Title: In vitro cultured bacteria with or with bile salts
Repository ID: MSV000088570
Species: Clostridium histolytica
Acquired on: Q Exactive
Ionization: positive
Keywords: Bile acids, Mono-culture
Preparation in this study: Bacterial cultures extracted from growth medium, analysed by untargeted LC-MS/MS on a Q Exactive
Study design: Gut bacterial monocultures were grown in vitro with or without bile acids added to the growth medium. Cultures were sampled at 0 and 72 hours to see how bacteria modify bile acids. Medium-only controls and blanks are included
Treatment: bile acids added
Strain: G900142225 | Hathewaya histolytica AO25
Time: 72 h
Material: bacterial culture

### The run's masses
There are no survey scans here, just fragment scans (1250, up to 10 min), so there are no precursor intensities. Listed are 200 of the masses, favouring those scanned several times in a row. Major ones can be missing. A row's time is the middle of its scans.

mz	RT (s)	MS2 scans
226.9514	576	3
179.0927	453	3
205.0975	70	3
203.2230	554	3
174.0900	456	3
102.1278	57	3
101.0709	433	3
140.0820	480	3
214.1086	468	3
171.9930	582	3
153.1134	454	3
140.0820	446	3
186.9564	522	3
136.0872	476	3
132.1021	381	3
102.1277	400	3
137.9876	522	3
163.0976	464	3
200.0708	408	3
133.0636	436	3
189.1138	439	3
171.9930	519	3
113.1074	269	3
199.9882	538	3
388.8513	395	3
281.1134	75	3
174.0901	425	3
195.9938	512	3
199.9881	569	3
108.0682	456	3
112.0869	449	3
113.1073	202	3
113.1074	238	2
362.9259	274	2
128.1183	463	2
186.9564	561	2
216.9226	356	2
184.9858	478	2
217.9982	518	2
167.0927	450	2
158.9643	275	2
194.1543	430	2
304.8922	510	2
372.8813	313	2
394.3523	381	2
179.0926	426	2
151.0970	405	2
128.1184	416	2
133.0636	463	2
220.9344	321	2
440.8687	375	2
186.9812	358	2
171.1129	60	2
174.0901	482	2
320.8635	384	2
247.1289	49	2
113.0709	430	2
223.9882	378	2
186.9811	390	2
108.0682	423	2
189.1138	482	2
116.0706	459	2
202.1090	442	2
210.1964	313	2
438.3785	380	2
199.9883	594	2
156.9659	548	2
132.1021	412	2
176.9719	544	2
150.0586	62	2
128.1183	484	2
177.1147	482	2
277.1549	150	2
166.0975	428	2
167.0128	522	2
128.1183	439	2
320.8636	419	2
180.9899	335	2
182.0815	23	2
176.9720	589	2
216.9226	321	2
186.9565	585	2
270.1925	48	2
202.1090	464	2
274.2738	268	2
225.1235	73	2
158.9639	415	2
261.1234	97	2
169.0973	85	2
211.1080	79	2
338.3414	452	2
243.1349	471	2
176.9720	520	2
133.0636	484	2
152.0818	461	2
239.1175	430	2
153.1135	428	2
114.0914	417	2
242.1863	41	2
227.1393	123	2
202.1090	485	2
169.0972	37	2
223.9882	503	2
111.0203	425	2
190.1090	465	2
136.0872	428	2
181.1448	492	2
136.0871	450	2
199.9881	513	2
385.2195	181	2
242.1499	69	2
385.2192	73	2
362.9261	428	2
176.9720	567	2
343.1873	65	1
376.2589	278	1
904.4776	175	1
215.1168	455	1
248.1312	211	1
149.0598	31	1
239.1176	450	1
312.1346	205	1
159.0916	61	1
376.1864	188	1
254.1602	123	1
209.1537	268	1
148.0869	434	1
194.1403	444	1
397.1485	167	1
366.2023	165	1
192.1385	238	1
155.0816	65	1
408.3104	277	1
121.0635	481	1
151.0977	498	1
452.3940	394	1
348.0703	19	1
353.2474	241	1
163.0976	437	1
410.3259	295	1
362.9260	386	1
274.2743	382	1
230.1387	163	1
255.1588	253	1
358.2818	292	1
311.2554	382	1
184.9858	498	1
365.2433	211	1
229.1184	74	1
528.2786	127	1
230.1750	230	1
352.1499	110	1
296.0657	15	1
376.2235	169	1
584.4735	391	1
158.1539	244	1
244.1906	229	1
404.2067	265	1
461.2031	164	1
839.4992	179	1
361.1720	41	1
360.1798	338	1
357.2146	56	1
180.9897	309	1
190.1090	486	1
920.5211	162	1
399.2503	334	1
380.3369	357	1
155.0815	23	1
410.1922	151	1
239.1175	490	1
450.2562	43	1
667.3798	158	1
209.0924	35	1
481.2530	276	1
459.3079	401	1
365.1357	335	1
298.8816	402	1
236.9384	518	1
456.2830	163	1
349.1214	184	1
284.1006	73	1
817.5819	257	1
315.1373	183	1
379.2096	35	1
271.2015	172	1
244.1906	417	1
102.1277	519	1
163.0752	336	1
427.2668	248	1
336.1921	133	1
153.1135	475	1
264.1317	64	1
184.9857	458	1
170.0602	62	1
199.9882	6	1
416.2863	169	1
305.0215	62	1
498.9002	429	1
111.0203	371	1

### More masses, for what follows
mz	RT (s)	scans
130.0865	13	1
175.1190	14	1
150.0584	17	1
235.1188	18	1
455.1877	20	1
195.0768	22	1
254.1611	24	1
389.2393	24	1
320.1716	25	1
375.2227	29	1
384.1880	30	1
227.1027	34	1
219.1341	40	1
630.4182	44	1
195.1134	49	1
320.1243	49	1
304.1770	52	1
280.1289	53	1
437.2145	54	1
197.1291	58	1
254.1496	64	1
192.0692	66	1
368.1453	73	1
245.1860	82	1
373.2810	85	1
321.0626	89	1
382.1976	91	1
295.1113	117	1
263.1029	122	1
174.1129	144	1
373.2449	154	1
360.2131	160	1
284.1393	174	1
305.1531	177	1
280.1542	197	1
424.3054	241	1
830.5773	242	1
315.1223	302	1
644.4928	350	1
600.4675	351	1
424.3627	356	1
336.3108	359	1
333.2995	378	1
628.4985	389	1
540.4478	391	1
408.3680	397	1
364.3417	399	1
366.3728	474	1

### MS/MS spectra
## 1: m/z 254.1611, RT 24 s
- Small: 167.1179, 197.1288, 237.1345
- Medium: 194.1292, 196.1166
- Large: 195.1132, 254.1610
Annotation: [M+H]+ of C11H19N5O2; a weak lead is Verpacamide A, NC(N)=NCCCC1NC(=O)C2CCCN2C1=O or something close to it. Likely class: Carboxylic acids and derivatives.
Fragment ions:
- 167.1179 C9H15N2O+ (C2H5N3O lost)
- 194.1292 C10H16N3O+ (CH4N2O lost)
- 195.1132 C10H15N2O2+ (CH5N3 lost)
- 197.1288 C10H17N2O2+ (CH3N3 lost)
- 237.1345 C11H17N4O2+ (NH3 lost)
- 254.1610 C11H20N5O2+ precursor

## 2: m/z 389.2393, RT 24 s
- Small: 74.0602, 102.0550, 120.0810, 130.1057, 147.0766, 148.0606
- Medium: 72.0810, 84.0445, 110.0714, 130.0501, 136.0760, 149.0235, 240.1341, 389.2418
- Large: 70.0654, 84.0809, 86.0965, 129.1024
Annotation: [M+H]+ of C17H32N4O6; a weak lead is Lys-Glu-Ile, CCC(C)C(NC(=O)C(CCC(=O)O)NC(=O)C(N)CCCCN)C(=O)O or something close to it.
Fragment ions:
- 70.0654 C4H8N+
- 72.0810 C4H10N+
- 74.0602 C3H8NO+
- 84.0445 C4H6NO+
- 84.0809 C5H10N+
- 86.0965 C5H12N+
- 102.0550 C4H8NO2+
- 110.0714 C5H8N3+
- 120.0810 C8H10N+
- 129.1024 C6H13N2O+
- 130.0501 C5H8NO3+
- 136.0760 C8H10NO+
- 147.0766 C5H11N2O3+
- 148.0606 C5H10NO4+
- 149.0235 C8H5O3+
- 240.1341 C11H18N3O3+
- 389.2418 C17H33N4O6+ precursor

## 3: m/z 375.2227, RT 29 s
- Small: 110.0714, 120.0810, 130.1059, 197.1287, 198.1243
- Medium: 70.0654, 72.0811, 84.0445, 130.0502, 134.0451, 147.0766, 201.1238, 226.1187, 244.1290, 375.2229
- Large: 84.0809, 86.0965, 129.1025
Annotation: [M+H]+ of C16H30N4O6; a weak lead is Asp-Lys-Leu, CC(C)CC(NC(=O)C(CCCCN)NC(=O)C(N)CC(=O)O)C(=O)O or something close to it. Likely class: Polypeptides.
Chance of each structure for C16H30N4O6 [M+H]+:
- Asp-Lys-Leu, CC(C)CC(NC(=O)C(CCCCN)NC(=O)C(N)CC(=O)O)C(=O)O, p=0.09
- Asp-Lys-Ile, CCC(C)C(NC(=O)C(CCCCN)NC(=O)C(N)CC(=O)O)C(=O)O, p=0.05
- not listed, p=0.86
Fragment ions:
- 70.0654 C4H8N+
- 72.0811 C4H10N+
- 84.0445 C4H6NO+
- 84.0809 C5H10N+
- 86.0965 C5H12N+
- 110.0714 C5H8N3+
- 120.0810 C8H10N+
- 129.1025 C6H13N2O+
- 130.0502 C5H8NO3+
- 134.0451 C4H8NO4+
- 147.0766 C5H11N2O3+
- 197.1287 C10H17N2O2+
- 198.1243 C9H16N3O2+
- 201.1238 C9H17N2O3+
- 226.1187 C10H16N3O3+
- 244.1290 C10H18N3O4+
- 375.2229 C16H31N4O6+ precursor

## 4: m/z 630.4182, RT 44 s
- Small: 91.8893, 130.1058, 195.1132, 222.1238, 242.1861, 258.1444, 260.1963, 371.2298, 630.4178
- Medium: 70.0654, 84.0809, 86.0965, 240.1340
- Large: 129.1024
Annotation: [M+H]+ of C29H55N7O8; a weak lead is CC(C)CC(N)C(=O)NC(CCCCN)C(=O)NC(CCC(=O)O)C(=O)NC(CCCCN)C(=O)NC(CC(C)C)C(=O)O or something close to it.
Fragment ions:
- 70.0654 C4H8N+
- 84.0809 C5H10N+
- 86.0965 C5H12N+
- 129.1024 C6H13N2O+
- 195.1132 C10H15N2O2+
- 222.1238 C11H16N3O2+
- 240.1340 C11H18N3O3+
- 242.1861 C12H24N3O2+
- 258.1444 C11H20N3O4+
- 260.1963 C12H26N3O3+
- 371.2298 C17H31N4O5+
- 630.4178 C29H56N7O8+ precursor

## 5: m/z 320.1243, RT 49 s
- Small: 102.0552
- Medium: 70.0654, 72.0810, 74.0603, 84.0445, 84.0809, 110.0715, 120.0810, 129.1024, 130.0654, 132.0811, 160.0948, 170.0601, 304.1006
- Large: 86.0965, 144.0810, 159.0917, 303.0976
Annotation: [M+H]+ of C15H17N3O5; probably Tryptophyl-Aspartate, NC(Cc1c[nH]c2ccccc12)C(=O)NC(CC(=O)O)C(=O)O or a near isomer. Likely class: Carboxylic acids and derivatives.
Fragment ions:
- 70.0654 C4H8N+
- 72.0810 C4H10N+
- 74.0603 C3H8NO+
- 84.0445 C4H6NO+
- 84.0809 C5H10N+
- 86.0965 C5H12N+
- 102.0552 C4H8NO2+
- 110.0715 C5H8N3+
- 120.0810 C8H10N+
- 129.1024 C6H13N2O+
- 130.0654 C9H8N+
- 132.0811 C9H10N+
- 144.0810 C10H10N+
- 159.0917 C10H11N2+
- 170.0601 C11H8NO+
- 303.0976 C15H15N2O5+ (NH3 lost)

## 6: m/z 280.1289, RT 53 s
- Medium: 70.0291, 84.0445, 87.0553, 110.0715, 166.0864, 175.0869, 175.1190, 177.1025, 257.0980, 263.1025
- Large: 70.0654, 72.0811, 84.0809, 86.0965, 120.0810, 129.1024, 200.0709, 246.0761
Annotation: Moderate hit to asparaginyl-phenylalanine, NC(=O)CC(N)C(=O)NC(Cc1ccccc1)C(=O)O; C13H17N3O4 as [M+H]+. The formula is firmer than the structure. Class: Organic acids and derivatives / Carboxylic acids and derivatives.
Fragment ions:
- 70.0291 C3H4NO+
- 70.0654 C4H8N+
- 72.0811 C4H10N+
- 84.0809 C5H10N+
- 86.0965 C5H12N+
- 87.0553 C3H7N2O+
- 120.0810 C8H10N+
- 166.0864 C9H12NO2+
- 175.0869 C10H11N2O+
- 177.1025 C10H13N2O+
- 200.0709 C12H10NO2+
- 263.1025 C13H15N2O4+ (NH3 lost)

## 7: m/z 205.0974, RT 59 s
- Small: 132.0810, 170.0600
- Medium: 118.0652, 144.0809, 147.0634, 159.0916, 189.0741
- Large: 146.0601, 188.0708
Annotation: C11H12N2O2, seen as [M+H]+. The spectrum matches Tryptophan, NC(Cc1c[nH]c2ccccc12)C(=O)O (MSI level 2). Alternative with the same formula: O=C(O)CNCc1c[nH]c2ccccc12. Class: Organoheterocyclic compounds > Indoles and derivatives.
Fragment ions:
- 118.0652 C8H8N+ (C3H5NO2 lost)
- 132.0810 C9H10N+ (C2H3NO2 lost)
- 144.0809 C10H10N+ (CH3NO2 lost)
- 146.0601 C9H8NO+ (C2H5NO lost)
- 159.0916 C10H11N2+ (CH2O2 lost)
- 170.0600 C11H8NO+ (H2O + NH3 lost)
- 188.0708 C11H10NO2+ (NH3 lost)

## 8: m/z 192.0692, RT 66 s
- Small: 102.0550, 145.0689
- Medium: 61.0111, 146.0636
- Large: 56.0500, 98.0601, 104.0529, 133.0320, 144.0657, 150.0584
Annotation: [M+H]+, C7H13NO3S, CSCCC(NC(C)=O)C(=O)O, N-acetyl-dl-methionine [level 2] Ambiguous: CCCC(=O)NC(CS)C(=O)O fits too. Compound class: Organic acids and derivatives > Carboxylic acids and derivatives.
Fragment ions:
- 56.0500 C3H6N+
- 61.0111 C2H5S+
- 98.0601 C5H8NO+ (C2H6O2S lost)
- 102.0550 C4H8NO2+ (C3H6OS lost)
- 104.0529 C4H10NS+ (C3H4O3 lost)
- 133.0320 C5H9O2S+ (C2H5NO lost)
- 144.0657 C6H10NO3+ (CH4S lost)
- 146.0636 C6H12NOS+ (CH2O2 lost)
- 150.0584 C5H12NO2S+ (C2H2O lost)

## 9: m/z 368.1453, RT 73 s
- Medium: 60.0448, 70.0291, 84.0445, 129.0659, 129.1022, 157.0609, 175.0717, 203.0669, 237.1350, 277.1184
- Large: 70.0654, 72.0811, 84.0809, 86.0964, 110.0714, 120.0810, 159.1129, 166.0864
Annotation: [M+H]+ of C16H21N3O7; a weak lead is Ser-Asp-Phe, NC(CO)C(=O)NC(CC(=O)O)C(=O)NC(Cc1ccccc1)C(=O)O or something close to it. A better scan would help confirm this.
Chance of each structure for C16H21N3O7 [M+H]+:
- Ser-Asp-Phe, NC(CO)C(=O)NC(CC(=O)O)C(=O)NC(Cc1ccccc1)C(=O)O, p=0.28
- not listed, p=0.72
Fragment ions:
- 60.0448 C2H6NO+
- 70.0291 C3H4NO+
- 70.0654 C4H8N+
- 72.0811 C4H10N+
- 84.0445 C4H6NO+
- 84.0809 C5H10N+
- 86.0964 C5H12N+
- 110.0714 C5H8N3+
- 120.0810 C8H10N+
- 129.0659 C5H9N2O2+
- 129.1022 C6H13N2O+
- 157.0609 C6H9N2O3+
- 159.1129 C7H15N2O2+
- 166.0864 C9H12NO2+
- 175.0717 C6H11N2O4+
- 203.0669 C7H11N2O5+
- 237.1350 C13H19NO3+•
- 277.1184 C14H17N2O4+ (C2H5NO3 lost)

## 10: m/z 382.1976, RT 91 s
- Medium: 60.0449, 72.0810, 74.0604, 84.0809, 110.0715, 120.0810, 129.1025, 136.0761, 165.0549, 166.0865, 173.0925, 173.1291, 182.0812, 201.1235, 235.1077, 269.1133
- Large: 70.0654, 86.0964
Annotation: [M+H]+ of C18H27N3O6; a weak lead is Leu-Ser-Tyr, CC(C)CC(N)C(=O)NC(CO)C(=O)NC(Cc1ccc(O)cc1)C(=O)O or something close to it.
Fragment ions:
- 60.0449 C2H6NO+
- 70.0654 C4H8N+
- 72.0810 C4H10N+
- 74.0604 C3H8NO+
- 84.0809 C5H10N+
- 86.0964 C5H12N+
- 110.0715 C5H8N3+
- 120.0810 C8H10N+
- 129.1025 C6H13N2O+
- 136.0761 C8H10NO+
- 165.0549 C9H9O3+
- 166.0865 C9H12NO2+
- 173.0925 C7H13N2O3+
- 173.1291 C8H17N2O2+
- 182.0812 C9H12NO3+
- 201.1235 C9H17N2O3+
- 235.1077 C12H15N2O3+
- 269.1133 C12H17N2O5+

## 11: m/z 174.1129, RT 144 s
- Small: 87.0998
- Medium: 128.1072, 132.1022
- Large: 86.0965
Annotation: [M+H]+ of C8H15NO3; a weak lead is N-acetyl-l-leucine, CC(=O)NC(CC(C)C)C(=O)O or something close to it. Likely class: Carboxylic acids and derivatives.
Fragment ions:
- 86.0965 C5H12N+ (C3H4O3 lost)
- 128.1072 C7H14NO+ (CH2O2 lost)
- 132.1022 C6H14NO2+ (C2H2O lost)

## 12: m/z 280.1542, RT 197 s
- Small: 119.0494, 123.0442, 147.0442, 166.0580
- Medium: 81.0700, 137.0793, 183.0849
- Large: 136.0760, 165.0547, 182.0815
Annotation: Level 2: C15H21NO4 | [M+H]+ | CCCCCC(=O)NC(Cc1ccc(O)cc1)C(=O)O.
Fragment ions:
- 119.0494 C8H7O+
- 123.0442 C7H7O2+
- 136.0760 C8H10NO+ tyrosine immonium
- 147.0442 C9H7O2+
- 165.0547 C9H9O3+ (piece *C(Cc1ccc(O)cc1)C(=O)O)
- 182.0815 C9H12NO3+ (C6H10O lost)

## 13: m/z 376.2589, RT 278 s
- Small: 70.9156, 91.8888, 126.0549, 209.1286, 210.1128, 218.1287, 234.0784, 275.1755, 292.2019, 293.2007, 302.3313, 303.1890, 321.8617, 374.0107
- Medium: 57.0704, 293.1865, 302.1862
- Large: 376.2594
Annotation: [M+H]+ of C21H33N3O3, probably CC(C)(C)C(=O)Nc1cc(NC(=O)C(C)(C)C)cc(NC(=O)C(C)(C)C)c1.
Chance of each structure for C21H33N3O3 [M+H]+:
- CC(C)(C)C(=O)Nc1cc(NC(=O)C(C)(C)C)cc(NC(=O)C(C)(C)C)c1, p=0.73
- not listed, p=0.27
Fragment ions:
- 57.0704 C4H9+ (piece *C(C)(C)C)
- 126.0549 C6H8NO2+
- 209.1286 C11H17N2O2+
- 210.1128 C11H16NO3+
- 218.1287 C12H16N3O+
- 275.1755 C16H23N2O2+ (piece *c1cc(NC(=O)C(C)(C)C)cc(NC(=O)C(C)(C)C)c1)
- 292.2019 C16H26N3O2+ (piece *Nc1cc(NC(=O)C(C)(C)C)cc(NC(=O)C(C)(C)C)c1)
- 293.1865 C16H25N2O3+ (C5H9N lost)
- 293.2007 C20H25N2+
- 302.1862 C17H24N3O2+ (C4H10O lost)
- 376.2594 C21H34N3O3+ precursor

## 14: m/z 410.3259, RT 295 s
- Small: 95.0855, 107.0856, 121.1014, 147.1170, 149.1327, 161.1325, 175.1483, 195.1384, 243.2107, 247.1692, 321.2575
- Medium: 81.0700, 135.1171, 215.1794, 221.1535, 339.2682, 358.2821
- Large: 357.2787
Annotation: Neutral formula C24H40O4 ([M+NH4]+); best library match Deoxycholic acid, SMILES CC(CCC(=O)O)C1CCC2C3CCC4CC(O)CCC4(C)C3CC(O)C12C. Ambiguous: ChenoDeoxyCholic acid (CC(CCC(=O)O)C1CCC2C3C(O)CC4CC(O)CCC4(C)C3CCC12C) fits too. Belongs to Lipids and lipid-like molecules / Steroids and steroid derivatives.
Fragment ions:
- 81.0700 C6H9+
- 95.0855 C7H11+
- 107.0856 C8H11+
- 121.1014 C9H13+
- 135.1171 C10H15+
- 147.1170 C11H15+
- 149.1327 C11H17+
- 161.1325 C12H17+
- 175.1483 C13H19+
- 195.1384 C12H19O2+
- 215.1794 C16H23+
- 221.1535 C14H21O2+
- 321.2575 C24H33+
- 339.2682 C24H35O+
- 357.2787 C24H37O2+ (2 H2O + NH3 lost)

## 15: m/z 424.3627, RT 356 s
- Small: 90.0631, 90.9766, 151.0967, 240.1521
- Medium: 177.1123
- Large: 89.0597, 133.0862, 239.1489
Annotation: [M+NH4]+ of C22H46O6; probably Laureth-5, CCCCCCCCCCCCOCCOCCOCCOCCOCCO or a near isomer. Likely class: Organooxygen compounds.
Chance of each structure for C22H46O6 [M+NH4]+:
- Laureth-5, CCCCCCCCCCCCOCCOCCOCCOCCOCCO, p=0.49
- CCCCCCCCCCC(C)OCCOCCOCCOCCOCCO, p=0.17
- CCCCCCCCCC(CC)OCCOCCOCCOCCOCCO, p=0.09
- CCCCCCCC(CCCC)OCCOCCOCCOCCOCCO, p=0.04
- not listed, p=0.21
Fragment ions:
- 151.0967 C6H15O4+
- 239.1489 C10H23O6+

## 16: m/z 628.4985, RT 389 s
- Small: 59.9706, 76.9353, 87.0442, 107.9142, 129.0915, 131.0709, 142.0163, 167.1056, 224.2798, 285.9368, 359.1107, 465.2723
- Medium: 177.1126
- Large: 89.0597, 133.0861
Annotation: [M+NH4]+ of C32H66O10; a weak lead is CCCCCCCCCCCCCCOCCOCCOCCOCCOCCOCCOCCOCCOCCO or something close to it. Likely class: Organooxygen compounds.
Fragment ions:
- 87.0442 C4H7O2+
- 89.0597 C4H9O2+
- 129.0915 C7H13O2+
- 131.0709 C6H11O3+
- 133.0861 C6H13O3+
- 177.1126 C8H17O4+

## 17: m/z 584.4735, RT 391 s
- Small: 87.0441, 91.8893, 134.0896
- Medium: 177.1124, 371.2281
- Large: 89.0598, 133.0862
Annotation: [M+NH4]+ of C30H62O9; a weak lead is CCCCCCCCCCCCCCOCCOCCOCCOCCOCCOCCOCCOCCO or something close to it. Likely class: Organooxygen compounds.
Fragment ions:
- 87.0441 C4H7O2+
- 89.0598 C4H9O2+
- 133.0862 C6H13O3+
- 177.1124 C8H17O4+
- 371.2281 C16H35O9+

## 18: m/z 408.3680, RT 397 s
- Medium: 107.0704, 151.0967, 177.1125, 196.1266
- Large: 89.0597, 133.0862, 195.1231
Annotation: [M+NH4]+ of C22H46O5; a weak lead is 2-[2-[2-(2-tetradecoxyethoxy)ethoxy]ethoxy]ethanol, CCCCCCCCCCCCCCOCCOCCOCCOCCO or something close to it. Likely class: Organooxygen compounds.
Fragment ions:
- 107.0704 C4H11O3+
- 151.0967 C6H15O4+
- 195.1231 C8H19O5+

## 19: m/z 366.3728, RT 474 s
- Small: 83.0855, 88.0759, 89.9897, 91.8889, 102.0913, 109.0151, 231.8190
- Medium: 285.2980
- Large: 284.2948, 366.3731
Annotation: [M+H]+ of C24H47NO; probably N-cyclohexyloctadecanamide, CCCCCCCCCCCCCCCCCC(=O)NC1CCCCC1 or a near isomer. Likely class: Fatty Acyls.
Fragment ions:
- 83.0855 C6H11+
- 88.0759 C4H10NO+
- 102.0913 C5H12NO+
- 284.2948 C18H38NO+ (C6H10 lost)
- 366.3731 C24H48NO+ precursor

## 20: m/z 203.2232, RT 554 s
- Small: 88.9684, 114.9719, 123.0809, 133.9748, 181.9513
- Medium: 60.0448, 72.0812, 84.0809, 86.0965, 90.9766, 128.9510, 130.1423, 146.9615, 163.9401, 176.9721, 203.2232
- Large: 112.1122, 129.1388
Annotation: [M+H]+ of C10H26N4, probably Spermine, NCCCNCCCCNCCCN. Much of the strong signal is not assigned to this ion.

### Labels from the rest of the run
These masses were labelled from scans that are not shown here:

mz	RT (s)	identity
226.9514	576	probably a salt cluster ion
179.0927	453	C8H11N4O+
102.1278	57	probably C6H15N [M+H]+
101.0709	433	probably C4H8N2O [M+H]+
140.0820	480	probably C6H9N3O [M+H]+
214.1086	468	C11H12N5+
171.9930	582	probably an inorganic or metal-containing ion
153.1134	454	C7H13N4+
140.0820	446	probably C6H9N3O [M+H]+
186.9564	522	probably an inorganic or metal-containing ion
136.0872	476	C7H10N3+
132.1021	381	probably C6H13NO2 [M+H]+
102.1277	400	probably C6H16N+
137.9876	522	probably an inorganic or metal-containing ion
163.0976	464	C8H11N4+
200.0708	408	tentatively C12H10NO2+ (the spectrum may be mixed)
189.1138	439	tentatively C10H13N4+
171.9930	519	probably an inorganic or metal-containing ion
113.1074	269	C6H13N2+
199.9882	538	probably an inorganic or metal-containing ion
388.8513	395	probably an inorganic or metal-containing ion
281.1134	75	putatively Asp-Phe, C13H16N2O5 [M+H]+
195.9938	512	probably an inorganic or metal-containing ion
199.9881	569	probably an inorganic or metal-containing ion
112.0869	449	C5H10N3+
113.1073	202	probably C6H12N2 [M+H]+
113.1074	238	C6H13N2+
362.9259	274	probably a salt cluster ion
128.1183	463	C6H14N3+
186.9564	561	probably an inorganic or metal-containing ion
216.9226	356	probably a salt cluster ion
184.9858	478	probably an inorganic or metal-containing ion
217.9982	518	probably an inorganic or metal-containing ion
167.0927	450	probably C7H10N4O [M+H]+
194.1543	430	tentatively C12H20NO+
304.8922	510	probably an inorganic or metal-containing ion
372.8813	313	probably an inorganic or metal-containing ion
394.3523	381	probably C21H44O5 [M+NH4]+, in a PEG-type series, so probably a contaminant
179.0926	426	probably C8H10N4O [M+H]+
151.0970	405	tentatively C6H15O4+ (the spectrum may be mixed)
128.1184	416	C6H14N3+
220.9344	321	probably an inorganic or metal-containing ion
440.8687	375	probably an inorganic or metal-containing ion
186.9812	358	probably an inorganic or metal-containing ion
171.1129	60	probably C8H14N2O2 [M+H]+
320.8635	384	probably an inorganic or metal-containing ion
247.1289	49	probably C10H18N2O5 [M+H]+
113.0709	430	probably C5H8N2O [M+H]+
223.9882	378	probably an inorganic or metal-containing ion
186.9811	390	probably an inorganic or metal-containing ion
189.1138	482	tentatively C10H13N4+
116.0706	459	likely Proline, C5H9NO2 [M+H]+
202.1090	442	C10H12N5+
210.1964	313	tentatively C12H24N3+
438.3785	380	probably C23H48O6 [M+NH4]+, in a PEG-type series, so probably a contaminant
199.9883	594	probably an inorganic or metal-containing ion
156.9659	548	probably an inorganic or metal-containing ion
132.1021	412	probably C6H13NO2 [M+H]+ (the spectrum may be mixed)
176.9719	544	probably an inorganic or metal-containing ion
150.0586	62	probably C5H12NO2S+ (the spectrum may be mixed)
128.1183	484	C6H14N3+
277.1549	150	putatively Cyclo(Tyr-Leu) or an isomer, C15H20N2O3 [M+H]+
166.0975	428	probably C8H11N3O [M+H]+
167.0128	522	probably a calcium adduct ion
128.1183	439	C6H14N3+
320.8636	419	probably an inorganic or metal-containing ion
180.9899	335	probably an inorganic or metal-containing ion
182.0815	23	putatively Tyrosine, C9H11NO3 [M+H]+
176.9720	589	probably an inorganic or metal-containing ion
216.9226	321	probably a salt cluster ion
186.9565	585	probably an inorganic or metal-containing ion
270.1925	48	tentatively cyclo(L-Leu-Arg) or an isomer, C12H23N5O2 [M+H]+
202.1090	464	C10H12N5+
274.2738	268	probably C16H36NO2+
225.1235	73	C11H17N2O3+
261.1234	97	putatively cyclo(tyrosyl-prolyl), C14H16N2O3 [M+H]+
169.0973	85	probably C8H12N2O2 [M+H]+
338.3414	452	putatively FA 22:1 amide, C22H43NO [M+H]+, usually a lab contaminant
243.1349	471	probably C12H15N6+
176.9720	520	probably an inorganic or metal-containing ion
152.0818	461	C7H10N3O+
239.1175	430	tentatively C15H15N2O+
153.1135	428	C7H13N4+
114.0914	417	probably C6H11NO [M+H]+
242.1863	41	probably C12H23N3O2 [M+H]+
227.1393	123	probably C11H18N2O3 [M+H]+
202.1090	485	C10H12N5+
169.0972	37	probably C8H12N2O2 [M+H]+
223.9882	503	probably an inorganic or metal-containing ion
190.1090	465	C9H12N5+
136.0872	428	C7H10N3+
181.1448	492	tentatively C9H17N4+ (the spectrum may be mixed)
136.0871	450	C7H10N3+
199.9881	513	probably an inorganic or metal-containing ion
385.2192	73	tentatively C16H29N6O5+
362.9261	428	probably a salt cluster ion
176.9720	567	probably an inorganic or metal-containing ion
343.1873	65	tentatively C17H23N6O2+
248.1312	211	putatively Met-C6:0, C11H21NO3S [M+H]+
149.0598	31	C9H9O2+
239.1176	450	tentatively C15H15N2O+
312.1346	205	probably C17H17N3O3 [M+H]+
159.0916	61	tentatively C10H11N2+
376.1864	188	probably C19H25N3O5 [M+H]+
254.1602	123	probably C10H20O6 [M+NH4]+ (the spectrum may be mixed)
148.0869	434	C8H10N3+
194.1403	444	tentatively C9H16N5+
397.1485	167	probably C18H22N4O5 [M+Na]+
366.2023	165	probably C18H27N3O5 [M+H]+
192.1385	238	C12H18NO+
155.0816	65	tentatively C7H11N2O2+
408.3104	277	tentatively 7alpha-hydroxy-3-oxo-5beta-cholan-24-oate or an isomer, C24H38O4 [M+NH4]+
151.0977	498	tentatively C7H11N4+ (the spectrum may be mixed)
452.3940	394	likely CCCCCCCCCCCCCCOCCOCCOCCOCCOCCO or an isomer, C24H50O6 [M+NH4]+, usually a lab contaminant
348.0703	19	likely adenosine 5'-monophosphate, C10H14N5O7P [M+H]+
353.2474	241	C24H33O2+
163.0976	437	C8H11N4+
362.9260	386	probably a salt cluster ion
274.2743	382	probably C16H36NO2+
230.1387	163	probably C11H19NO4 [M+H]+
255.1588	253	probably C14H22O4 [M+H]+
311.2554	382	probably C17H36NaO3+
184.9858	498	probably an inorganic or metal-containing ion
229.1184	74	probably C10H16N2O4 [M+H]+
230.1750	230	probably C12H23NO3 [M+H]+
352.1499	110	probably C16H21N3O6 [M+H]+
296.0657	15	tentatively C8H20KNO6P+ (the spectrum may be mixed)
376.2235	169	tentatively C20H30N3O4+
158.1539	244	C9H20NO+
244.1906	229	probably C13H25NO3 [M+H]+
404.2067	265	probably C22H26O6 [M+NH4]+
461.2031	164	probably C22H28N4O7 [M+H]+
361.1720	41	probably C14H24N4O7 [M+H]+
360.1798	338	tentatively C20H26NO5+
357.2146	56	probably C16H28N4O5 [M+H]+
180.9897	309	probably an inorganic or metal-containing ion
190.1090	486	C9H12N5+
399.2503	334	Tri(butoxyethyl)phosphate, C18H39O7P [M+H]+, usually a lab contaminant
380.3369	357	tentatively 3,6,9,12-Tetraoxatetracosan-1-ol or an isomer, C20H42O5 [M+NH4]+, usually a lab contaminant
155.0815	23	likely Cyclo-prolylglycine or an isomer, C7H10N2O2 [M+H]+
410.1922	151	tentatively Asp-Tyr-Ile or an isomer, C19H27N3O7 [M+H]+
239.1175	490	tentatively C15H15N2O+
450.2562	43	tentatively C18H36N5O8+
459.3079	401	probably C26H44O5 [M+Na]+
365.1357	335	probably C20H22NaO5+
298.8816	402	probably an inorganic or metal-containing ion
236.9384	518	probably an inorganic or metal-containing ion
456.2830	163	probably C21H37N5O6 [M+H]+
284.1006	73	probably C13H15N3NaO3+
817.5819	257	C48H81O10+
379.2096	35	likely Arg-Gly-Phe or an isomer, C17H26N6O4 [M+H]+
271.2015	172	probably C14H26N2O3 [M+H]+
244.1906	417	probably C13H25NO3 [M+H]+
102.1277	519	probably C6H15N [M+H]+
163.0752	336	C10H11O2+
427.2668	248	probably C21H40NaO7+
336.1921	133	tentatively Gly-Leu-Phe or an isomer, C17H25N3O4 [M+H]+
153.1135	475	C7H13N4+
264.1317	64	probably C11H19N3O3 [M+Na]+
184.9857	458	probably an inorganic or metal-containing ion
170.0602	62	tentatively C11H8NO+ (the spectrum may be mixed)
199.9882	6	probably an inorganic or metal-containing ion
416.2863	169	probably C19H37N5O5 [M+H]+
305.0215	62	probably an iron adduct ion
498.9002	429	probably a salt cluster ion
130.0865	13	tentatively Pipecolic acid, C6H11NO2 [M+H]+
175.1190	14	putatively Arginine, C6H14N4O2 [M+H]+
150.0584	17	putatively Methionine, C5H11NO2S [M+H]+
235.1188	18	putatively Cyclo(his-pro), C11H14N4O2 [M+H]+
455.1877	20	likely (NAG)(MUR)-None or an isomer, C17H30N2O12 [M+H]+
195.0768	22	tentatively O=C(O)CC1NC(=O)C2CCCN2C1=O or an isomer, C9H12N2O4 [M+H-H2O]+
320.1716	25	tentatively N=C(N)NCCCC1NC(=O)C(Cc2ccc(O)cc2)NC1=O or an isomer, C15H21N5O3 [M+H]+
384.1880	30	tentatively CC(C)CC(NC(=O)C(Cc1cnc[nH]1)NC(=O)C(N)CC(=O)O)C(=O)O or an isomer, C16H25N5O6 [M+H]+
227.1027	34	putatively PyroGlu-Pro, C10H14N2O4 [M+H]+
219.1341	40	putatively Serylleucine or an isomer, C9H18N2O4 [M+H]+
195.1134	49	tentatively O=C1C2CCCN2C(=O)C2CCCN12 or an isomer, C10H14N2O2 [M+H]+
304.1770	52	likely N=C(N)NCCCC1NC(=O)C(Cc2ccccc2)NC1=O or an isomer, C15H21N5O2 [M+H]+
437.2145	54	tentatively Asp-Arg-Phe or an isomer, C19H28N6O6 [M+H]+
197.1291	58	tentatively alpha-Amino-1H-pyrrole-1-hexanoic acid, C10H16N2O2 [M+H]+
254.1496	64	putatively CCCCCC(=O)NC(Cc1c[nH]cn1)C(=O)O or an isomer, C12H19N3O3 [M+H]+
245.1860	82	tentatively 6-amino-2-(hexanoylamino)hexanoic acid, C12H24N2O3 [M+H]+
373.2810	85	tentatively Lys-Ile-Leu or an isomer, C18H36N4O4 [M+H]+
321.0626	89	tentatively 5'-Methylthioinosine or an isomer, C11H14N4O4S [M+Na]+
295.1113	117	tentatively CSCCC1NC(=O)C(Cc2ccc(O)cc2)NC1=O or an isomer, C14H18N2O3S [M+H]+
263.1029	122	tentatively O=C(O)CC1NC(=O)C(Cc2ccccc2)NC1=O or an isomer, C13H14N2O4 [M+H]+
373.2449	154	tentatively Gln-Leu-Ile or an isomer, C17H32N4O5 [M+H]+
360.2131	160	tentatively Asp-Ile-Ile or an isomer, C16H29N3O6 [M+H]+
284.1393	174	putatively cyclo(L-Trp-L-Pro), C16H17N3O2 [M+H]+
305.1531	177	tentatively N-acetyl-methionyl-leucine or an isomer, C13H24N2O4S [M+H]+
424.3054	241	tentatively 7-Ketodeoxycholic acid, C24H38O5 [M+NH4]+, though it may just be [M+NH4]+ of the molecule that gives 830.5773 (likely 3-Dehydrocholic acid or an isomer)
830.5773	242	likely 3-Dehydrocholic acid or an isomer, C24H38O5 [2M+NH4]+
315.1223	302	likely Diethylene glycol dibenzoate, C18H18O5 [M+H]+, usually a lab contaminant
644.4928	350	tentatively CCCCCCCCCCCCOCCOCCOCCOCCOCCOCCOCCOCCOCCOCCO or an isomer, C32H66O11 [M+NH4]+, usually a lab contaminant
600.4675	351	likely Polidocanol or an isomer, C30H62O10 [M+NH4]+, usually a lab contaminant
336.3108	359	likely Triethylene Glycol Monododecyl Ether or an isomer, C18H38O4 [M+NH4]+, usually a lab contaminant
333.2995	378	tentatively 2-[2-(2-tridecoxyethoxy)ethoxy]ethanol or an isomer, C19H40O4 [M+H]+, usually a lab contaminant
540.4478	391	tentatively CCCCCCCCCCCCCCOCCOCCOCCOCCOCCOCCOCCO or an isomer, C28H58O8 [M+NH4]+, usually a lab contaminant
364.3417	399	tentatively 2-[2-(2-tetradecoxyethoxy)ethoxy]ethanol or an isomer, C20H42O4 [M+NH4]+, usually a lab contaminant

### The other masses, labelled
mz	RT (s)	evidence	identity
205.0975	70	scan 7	putatively Tryptophan or an isomer, C11H12N2O2 [M+H]+
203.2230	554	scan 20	likely Spermine, C10H26N4 [M+H]+ (the spectrum may be mixed)
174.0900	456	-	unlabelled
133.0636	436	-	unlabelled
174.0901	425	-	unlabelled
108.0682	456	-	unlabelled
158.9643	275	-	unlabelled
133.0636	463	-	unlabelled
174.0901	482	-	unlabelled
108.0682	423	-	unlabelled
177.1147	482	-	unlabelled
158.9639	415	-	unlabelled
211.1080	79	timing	probably [M+H-H2O]+ of the molecule that gives 229.1184 (C10H16N2O4)
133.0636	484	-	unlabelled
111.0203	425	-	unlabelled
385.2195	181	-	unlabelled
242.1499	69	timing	probably [M+H]+ of the molecule that gives 264.1317 (C11H19N3O3)
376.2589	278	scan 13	likely CC(C)(C)C(=O)Nc1cc(NC(=O)C(C)(C)C)cc(NC(=O)C(C)(C)C)c1, C21H33N3O3 [M+H]+, usually a lab contaminant
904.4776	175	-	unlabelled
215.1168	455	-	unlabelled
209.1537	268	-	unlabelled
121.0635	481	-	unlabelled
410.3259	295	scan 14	putatively Deoxycholic acid or an isomer, C24H40O4 [M+NH4]+
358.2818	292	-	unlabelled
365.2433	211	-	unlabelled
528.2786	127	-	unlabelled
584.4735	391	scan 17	tentatively CCCCCCCCCCCCCCOCCOCCOCCOCCOCCOCCOCCOCCO or an isomer, C30H62O9 [M+NH4]+, usually a lab contaminant
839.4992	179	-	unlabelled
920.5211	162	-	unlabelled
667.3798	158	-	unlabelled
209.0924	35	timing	probably [M+H-H2O]+ of the molecule that gives 227.1027 (putatively PyroGlu-Pro)
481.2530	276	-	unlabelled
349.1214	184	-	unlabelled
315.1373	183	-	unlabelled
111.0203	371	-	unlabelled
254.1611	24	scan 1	tentatively Verpacamide A or an isomer, C11H19N5O2 [M+H]+
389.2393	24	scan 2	tentatively Lys-Glu-Ile or an isomer, C17H32N4O6 [M+H]+
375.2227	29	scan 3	tentatively Asp-Lys-Leu or an isomer, C16H30N4O6 [M+H]+
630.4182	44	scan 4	tentatively CC(C)CC(N)C(=O)NC(CCCCN)C(=O)NC(CCC(=O)O)C(=O)NC(CCCCN)C(=O)NC(CC(C)C)C(=O)O or an isomer, C29H55N7O8 [M+H]+
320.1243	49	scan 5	likely Tryptophyl-Aspartate or an isomer, C15H17N3O5 [M+H]+
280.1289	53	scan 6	tentatively asparaginyl-phenylalanine or an isomer, C13H17N3O4 [M+H]+
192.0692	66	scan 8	putatively N-acetyl-dl-methionine or an isomer, C7H13NO3S [M+H]+
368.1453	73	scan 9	tentatively Ser-Asp-Phe or an isomer, C16H21N3O7 [M+H]+
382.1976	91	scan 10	tentatively Leu-Ser-Tyr or an isomer, C18H27N3O6 [M+H]+
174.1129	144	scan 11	tentatively N-acetyl-l-leucine or an isomer, C8H15NO3 [M+H]+
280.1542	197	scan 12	putatively CCCCCC(=O)NC(Cc1ccc(O)cc1)C(=O)O, C15H21NO4 [M+H]+
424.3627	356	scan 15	likely Laureth-5 or an isomer, C22H46O6 [M+NH4]+, usually a lab contaminant
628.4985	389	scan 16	tentatively CCCCCCCCCCCCCCOCCOCCOCCOCCOCCOCCOCCOCCOCCO or an isomer, C32H66O10 [M+NH4]+, usually a lab contaminant
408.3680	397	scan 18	tentatively 2-[2-[2-(2-tetradecoxyethoxy)ethoxy]ethoxy]ethanol or an isomer, C22H46O5 [M+NH4]+, usually a lab contaminant
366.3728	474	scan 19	likely N-cyclohexyloctadecanamide or an isomer, C24H47NO [M+H]+, usually a lab contaminant

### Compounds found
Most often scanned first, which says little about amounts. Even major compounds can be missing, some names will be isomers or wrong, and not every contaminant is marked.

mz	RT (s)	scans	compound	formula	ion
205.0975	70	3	putatively Tryptophan or an isomer	C11H12N2O2	[M+H]+
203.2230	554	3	likely Spermine (the spectrum may be mixed)	C10H26N4	[M+H]+
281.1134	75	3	putatively Asp-Phe	C13H16N2O5	[M+H]+
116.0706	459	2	likely Proline	C5H9NO2	[M+H]+
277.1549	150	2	putatively Cyclo(Tyr-Leu) or an isomer	C15H20N2O3	[M+H]+
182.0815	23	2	putatively Tyrosine	C9H11NO3	[M+H]+
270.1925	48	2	tentatively cyclo(L-Leu-Arg) or an isomer	C12H23N5O2	[M+H]+
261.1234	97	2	putatively cyclo(tyrosyl-prolyl)	C14H16N2O3	[M+H]+
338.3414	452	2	putatively FA 22:1 amide, usually a lab contaminant	C22H43NO	[M+H]+
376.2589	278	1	likely CC(C)(C)C(=O)Nc1cc(NC(=O)C(C)(C)C)cc(NC(=O)C(C)(C)C)c1, usually a lab contaminant	C21H33N3O3	[M+H]+
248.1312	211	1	putatively Met-C6:0	C11H21NO3S	[M+H]+
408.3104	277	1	tentatively 7alpha-hydroxy-3-oxo-5beta-cholan-24-oate or an isomer	C24H38O4	[M+NH4]+
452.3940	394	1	likely CCCCCCCCCCCCCCOCCOCCOCCOCCOCCO or an isomer, usually a lab contaminant	C24H50O6	[M+NH4]+
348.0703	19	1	likely adenosine 5'-monophosphate	C10H14N5O7P	[M+H]+
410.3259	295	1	putatively Deoxycholic acid or an isomer	C24H40O4	[M+NH4]+
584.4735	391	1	tentatively CCCCCCCCCCCCCCOCCOCCOCCOCCOCCOCCOCCOCCO or an isomer, usually a lab contaminant	C30H62O9	[M+NH4]+
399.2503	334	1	Tri(butoxyethyl)phosphate, usually a lab contaminant	C18H39O7P	[M+H]+
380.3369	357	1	tentatively 3,6,9,12-Tetraoxatetracosan-1-ol or an isomer, usually a lab contaminant	C20H42O5	[M+NH4]+
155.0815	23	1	likely Cyclo-prolylglycine or an isomer	C7H10N2O2	[M+H]+
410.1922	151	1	tentatively Asp-Tyr-Ile or an isomer	C19H27N3O7	[M+H]+
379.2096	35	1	likely Arg-Gly-Phe or an isomer	C17H26N6O4	[M+H]+
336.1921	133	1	tentatively Gly-Leu-Phe or an isomer	C17H25N3O4	[M+H]+
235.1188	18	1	putatively Cyclo(his-pro)	C11H14N4O2	[M+H]+
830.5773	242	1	likely 3-Dehydrocholic acid or an isomer	C24H38O5	[2M+NH4]+
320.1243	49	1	likely Tryptophyl-Aspartate or an isomer	C15H17N3O5	[M+H]+
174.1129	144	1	tentatively N-acetyl-l-leucine or an isomer	C8H15NO3	[M+H]+
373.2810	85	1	tentatively Lys-Ile-Leu or an isomer	C18H36N4O4	[M+H]+
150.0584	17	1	putatively Methionine	C5H11NO2S	[M+H]+
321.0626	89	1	tentatively 5'-Methylthioinosine or an isomer	C11H14N4O4S	[M+Na]+
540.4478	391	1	tentatively CCCCCCCCCCCCCCOCCOCCOCCOCCOCCOCCOCCO or an isomer, usually a lab contaminant	C28H58O8	[M+NH4]+
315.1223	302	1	likely Diethylene glycol dibenzoate, usually a lab contaminant	C18H18O5	[M+H]+
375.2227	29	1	tentatively Asp-Lys-Leu or an isomer	C16H30N4O6	[M+H]+
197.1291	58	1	tentatively alpha-Amino-1H-pyrrole-1-hexanoic acid	C10H16N2O2	[M+H]+
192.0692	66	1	putatively N-acetyl-dl-methionine or an isomer	C7H13NO3S	[M+H]+
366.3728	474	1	likely N-cyclohexyloctadecanamide or an isomer, usually a lab contaminant	C24H47NO	[M+H]+
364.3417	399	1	tentatively 2-[2-(2-tetradecoxyethoxy)ethoxy]ethanol or an isomer, usually a lab contaminant	C20H42O4	[M+NH4]+
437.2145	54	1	tentatively Asp-Arg-Phe or an isomer	C19H28N6O6	[M+H]+
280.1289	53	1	tentatively asparaginyl-phenylalanine or an isomer	C13H17N3O4	[M+H]+
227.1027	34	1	putatively PyroGlu-Pro	C10H14N2O4	[M+H]+
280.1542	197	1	putatively CCCCCC(=O)NC(Cc1ccc(O)cc1)C(=O)O	C15H21NO4	[M+H]+
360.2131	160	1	tentatively Asp-Ile-Ile or an isomer	C16H29N3O6	[M+H]+
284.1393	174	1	putatively cyclo(L-Trp-L-Pro)	C16H17N3O2	[M+H]+
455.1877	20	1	likely (NAG)(MUR)-None or an isomer	C17H30N2O12	[M+H]+
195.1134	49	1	tentatively O=C1C2CCCN2C(=O)C2CCCN12 or an isomer	C10H14N2O2	[M+H]+
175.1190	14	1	putatively Arginine	C6H14N4O2	[M+H]+
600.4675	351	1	likely Polidocanol or an isomer, usually a lab contaminant	C30H62O10	[M+NH4]+
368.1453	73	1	tentatively Ser-Asp-Phe or an isomer	C16H21N3O7	[M+H]+
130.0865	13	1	tentatively Pipecolic acid	C6H11NO2	[M+H]+
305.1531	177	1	tentatively N-acetyl-methionyl-leucine or an isomer	C13H24N2O4S	[M+H]+
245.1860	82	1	tentatively 6-amino-2-(hexanoylamino)hexanoic acid	C12H24N2O3	[M+H]+
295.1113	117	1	tentatively CSCCC1NC(=O)C(Cc2ccc(O)cc2)NC1=O or an isomer	C14H18N2O3S	[M+H]+
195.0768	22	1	tentatively O=C(O)CC1NC(=O)C2CCCN2C1=O or an isomer	C9H12N2O4	[M+H-H2O]+
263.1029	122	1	tentatively O=C(O)CC1NC(=O)C(Cc2ccccc2)NC1=O or an isomer	C13H14N2O4	[M+H]+
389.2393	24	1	tentatively Lys-Glu-Ile or an isomer	C17H32N4O6	[M+H]+
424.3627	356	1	likely Laureth-5 or an isomer, usually a lab contaminant	C22H46O6	[M+NH4]+
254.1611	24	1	tentatively Verpacamide A or an isomer	C11H19N5O2	[M+H]+
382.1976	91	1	tentatively Leu-Ser-Tyr or an isomer	C18H27N3O6	[M+H]+
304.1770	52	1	likely N=C(N)NCCCC1NC(=O)C(Cc2ccccc2)NC1=O or an isomer	C15H21N5O2	[M+H]+
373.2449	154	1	tentatively Gln-Leu-Ile or an isomer	C17H32N4O5	[M+H]+
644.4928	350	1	tentatively CCCCCCCCCCCCOCCOCCOCCOCCOCCOCCOCCOCCOCCOCCO or an isomer, usually a lab contaminant	C32H66O11	[M+NH4]+
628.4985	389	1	tentatively CCCCCCCCCCCCCCOCCOCCOCCOCCOCCOCCOCCOCCOCCO or an isomer, usually a lab contaminant	C32H66O10	[M+NH4]+
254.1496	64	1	putatively CCCCCC(=O)NC(Cc1c[nH]cn1)C(=O)O or an isomer	C12H19N3O3	[M+H]+
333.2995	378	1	tentatively 2-[2-(2-tridecoxyethoxy)ethoxy]ethanol or an isomer, usually a lab contaminant	C19H40O4	[M+H]+
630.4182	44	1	tentatively CC(C)CC(N)C(=O)NC(CCCCN)C(=O)NC(CCC(=O)O)C(=O)NC(CCCCN)C(=O)NC(CC(C)C)C(=O)O or an isomer	C29H55N7O8	[M+H]+
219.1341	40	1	putatively Serylleucine or an isomer	C9H18N2O4	[M+H]+
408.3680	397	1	tentatively 2-[2-[2-(2-tetradecoxyethoxy)ethoxy]ethoxy]ethanol or an isomer, usually a lab contaminant	C22H46O5	[M+NH4]+
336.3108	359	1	likely Triethylene Glycol Monododecyl Ether or an isomer, usually a lab contaminant	C18H38O4	[M+NH4]+
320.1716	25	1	tentatively N=C(N)NCCCC1NC(=O)C(Cc2ccc(O)cc2)NC1=O or an isomer	C15H21N5O3	[M+H]+
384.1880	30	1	tentatively CC(C)CC(NC(=O)C(Cc1cnc[nH]1)NC(=O)C(N)CC(=O)O)C(=O)O or an isomer	C16H25N5O6	[M+H]+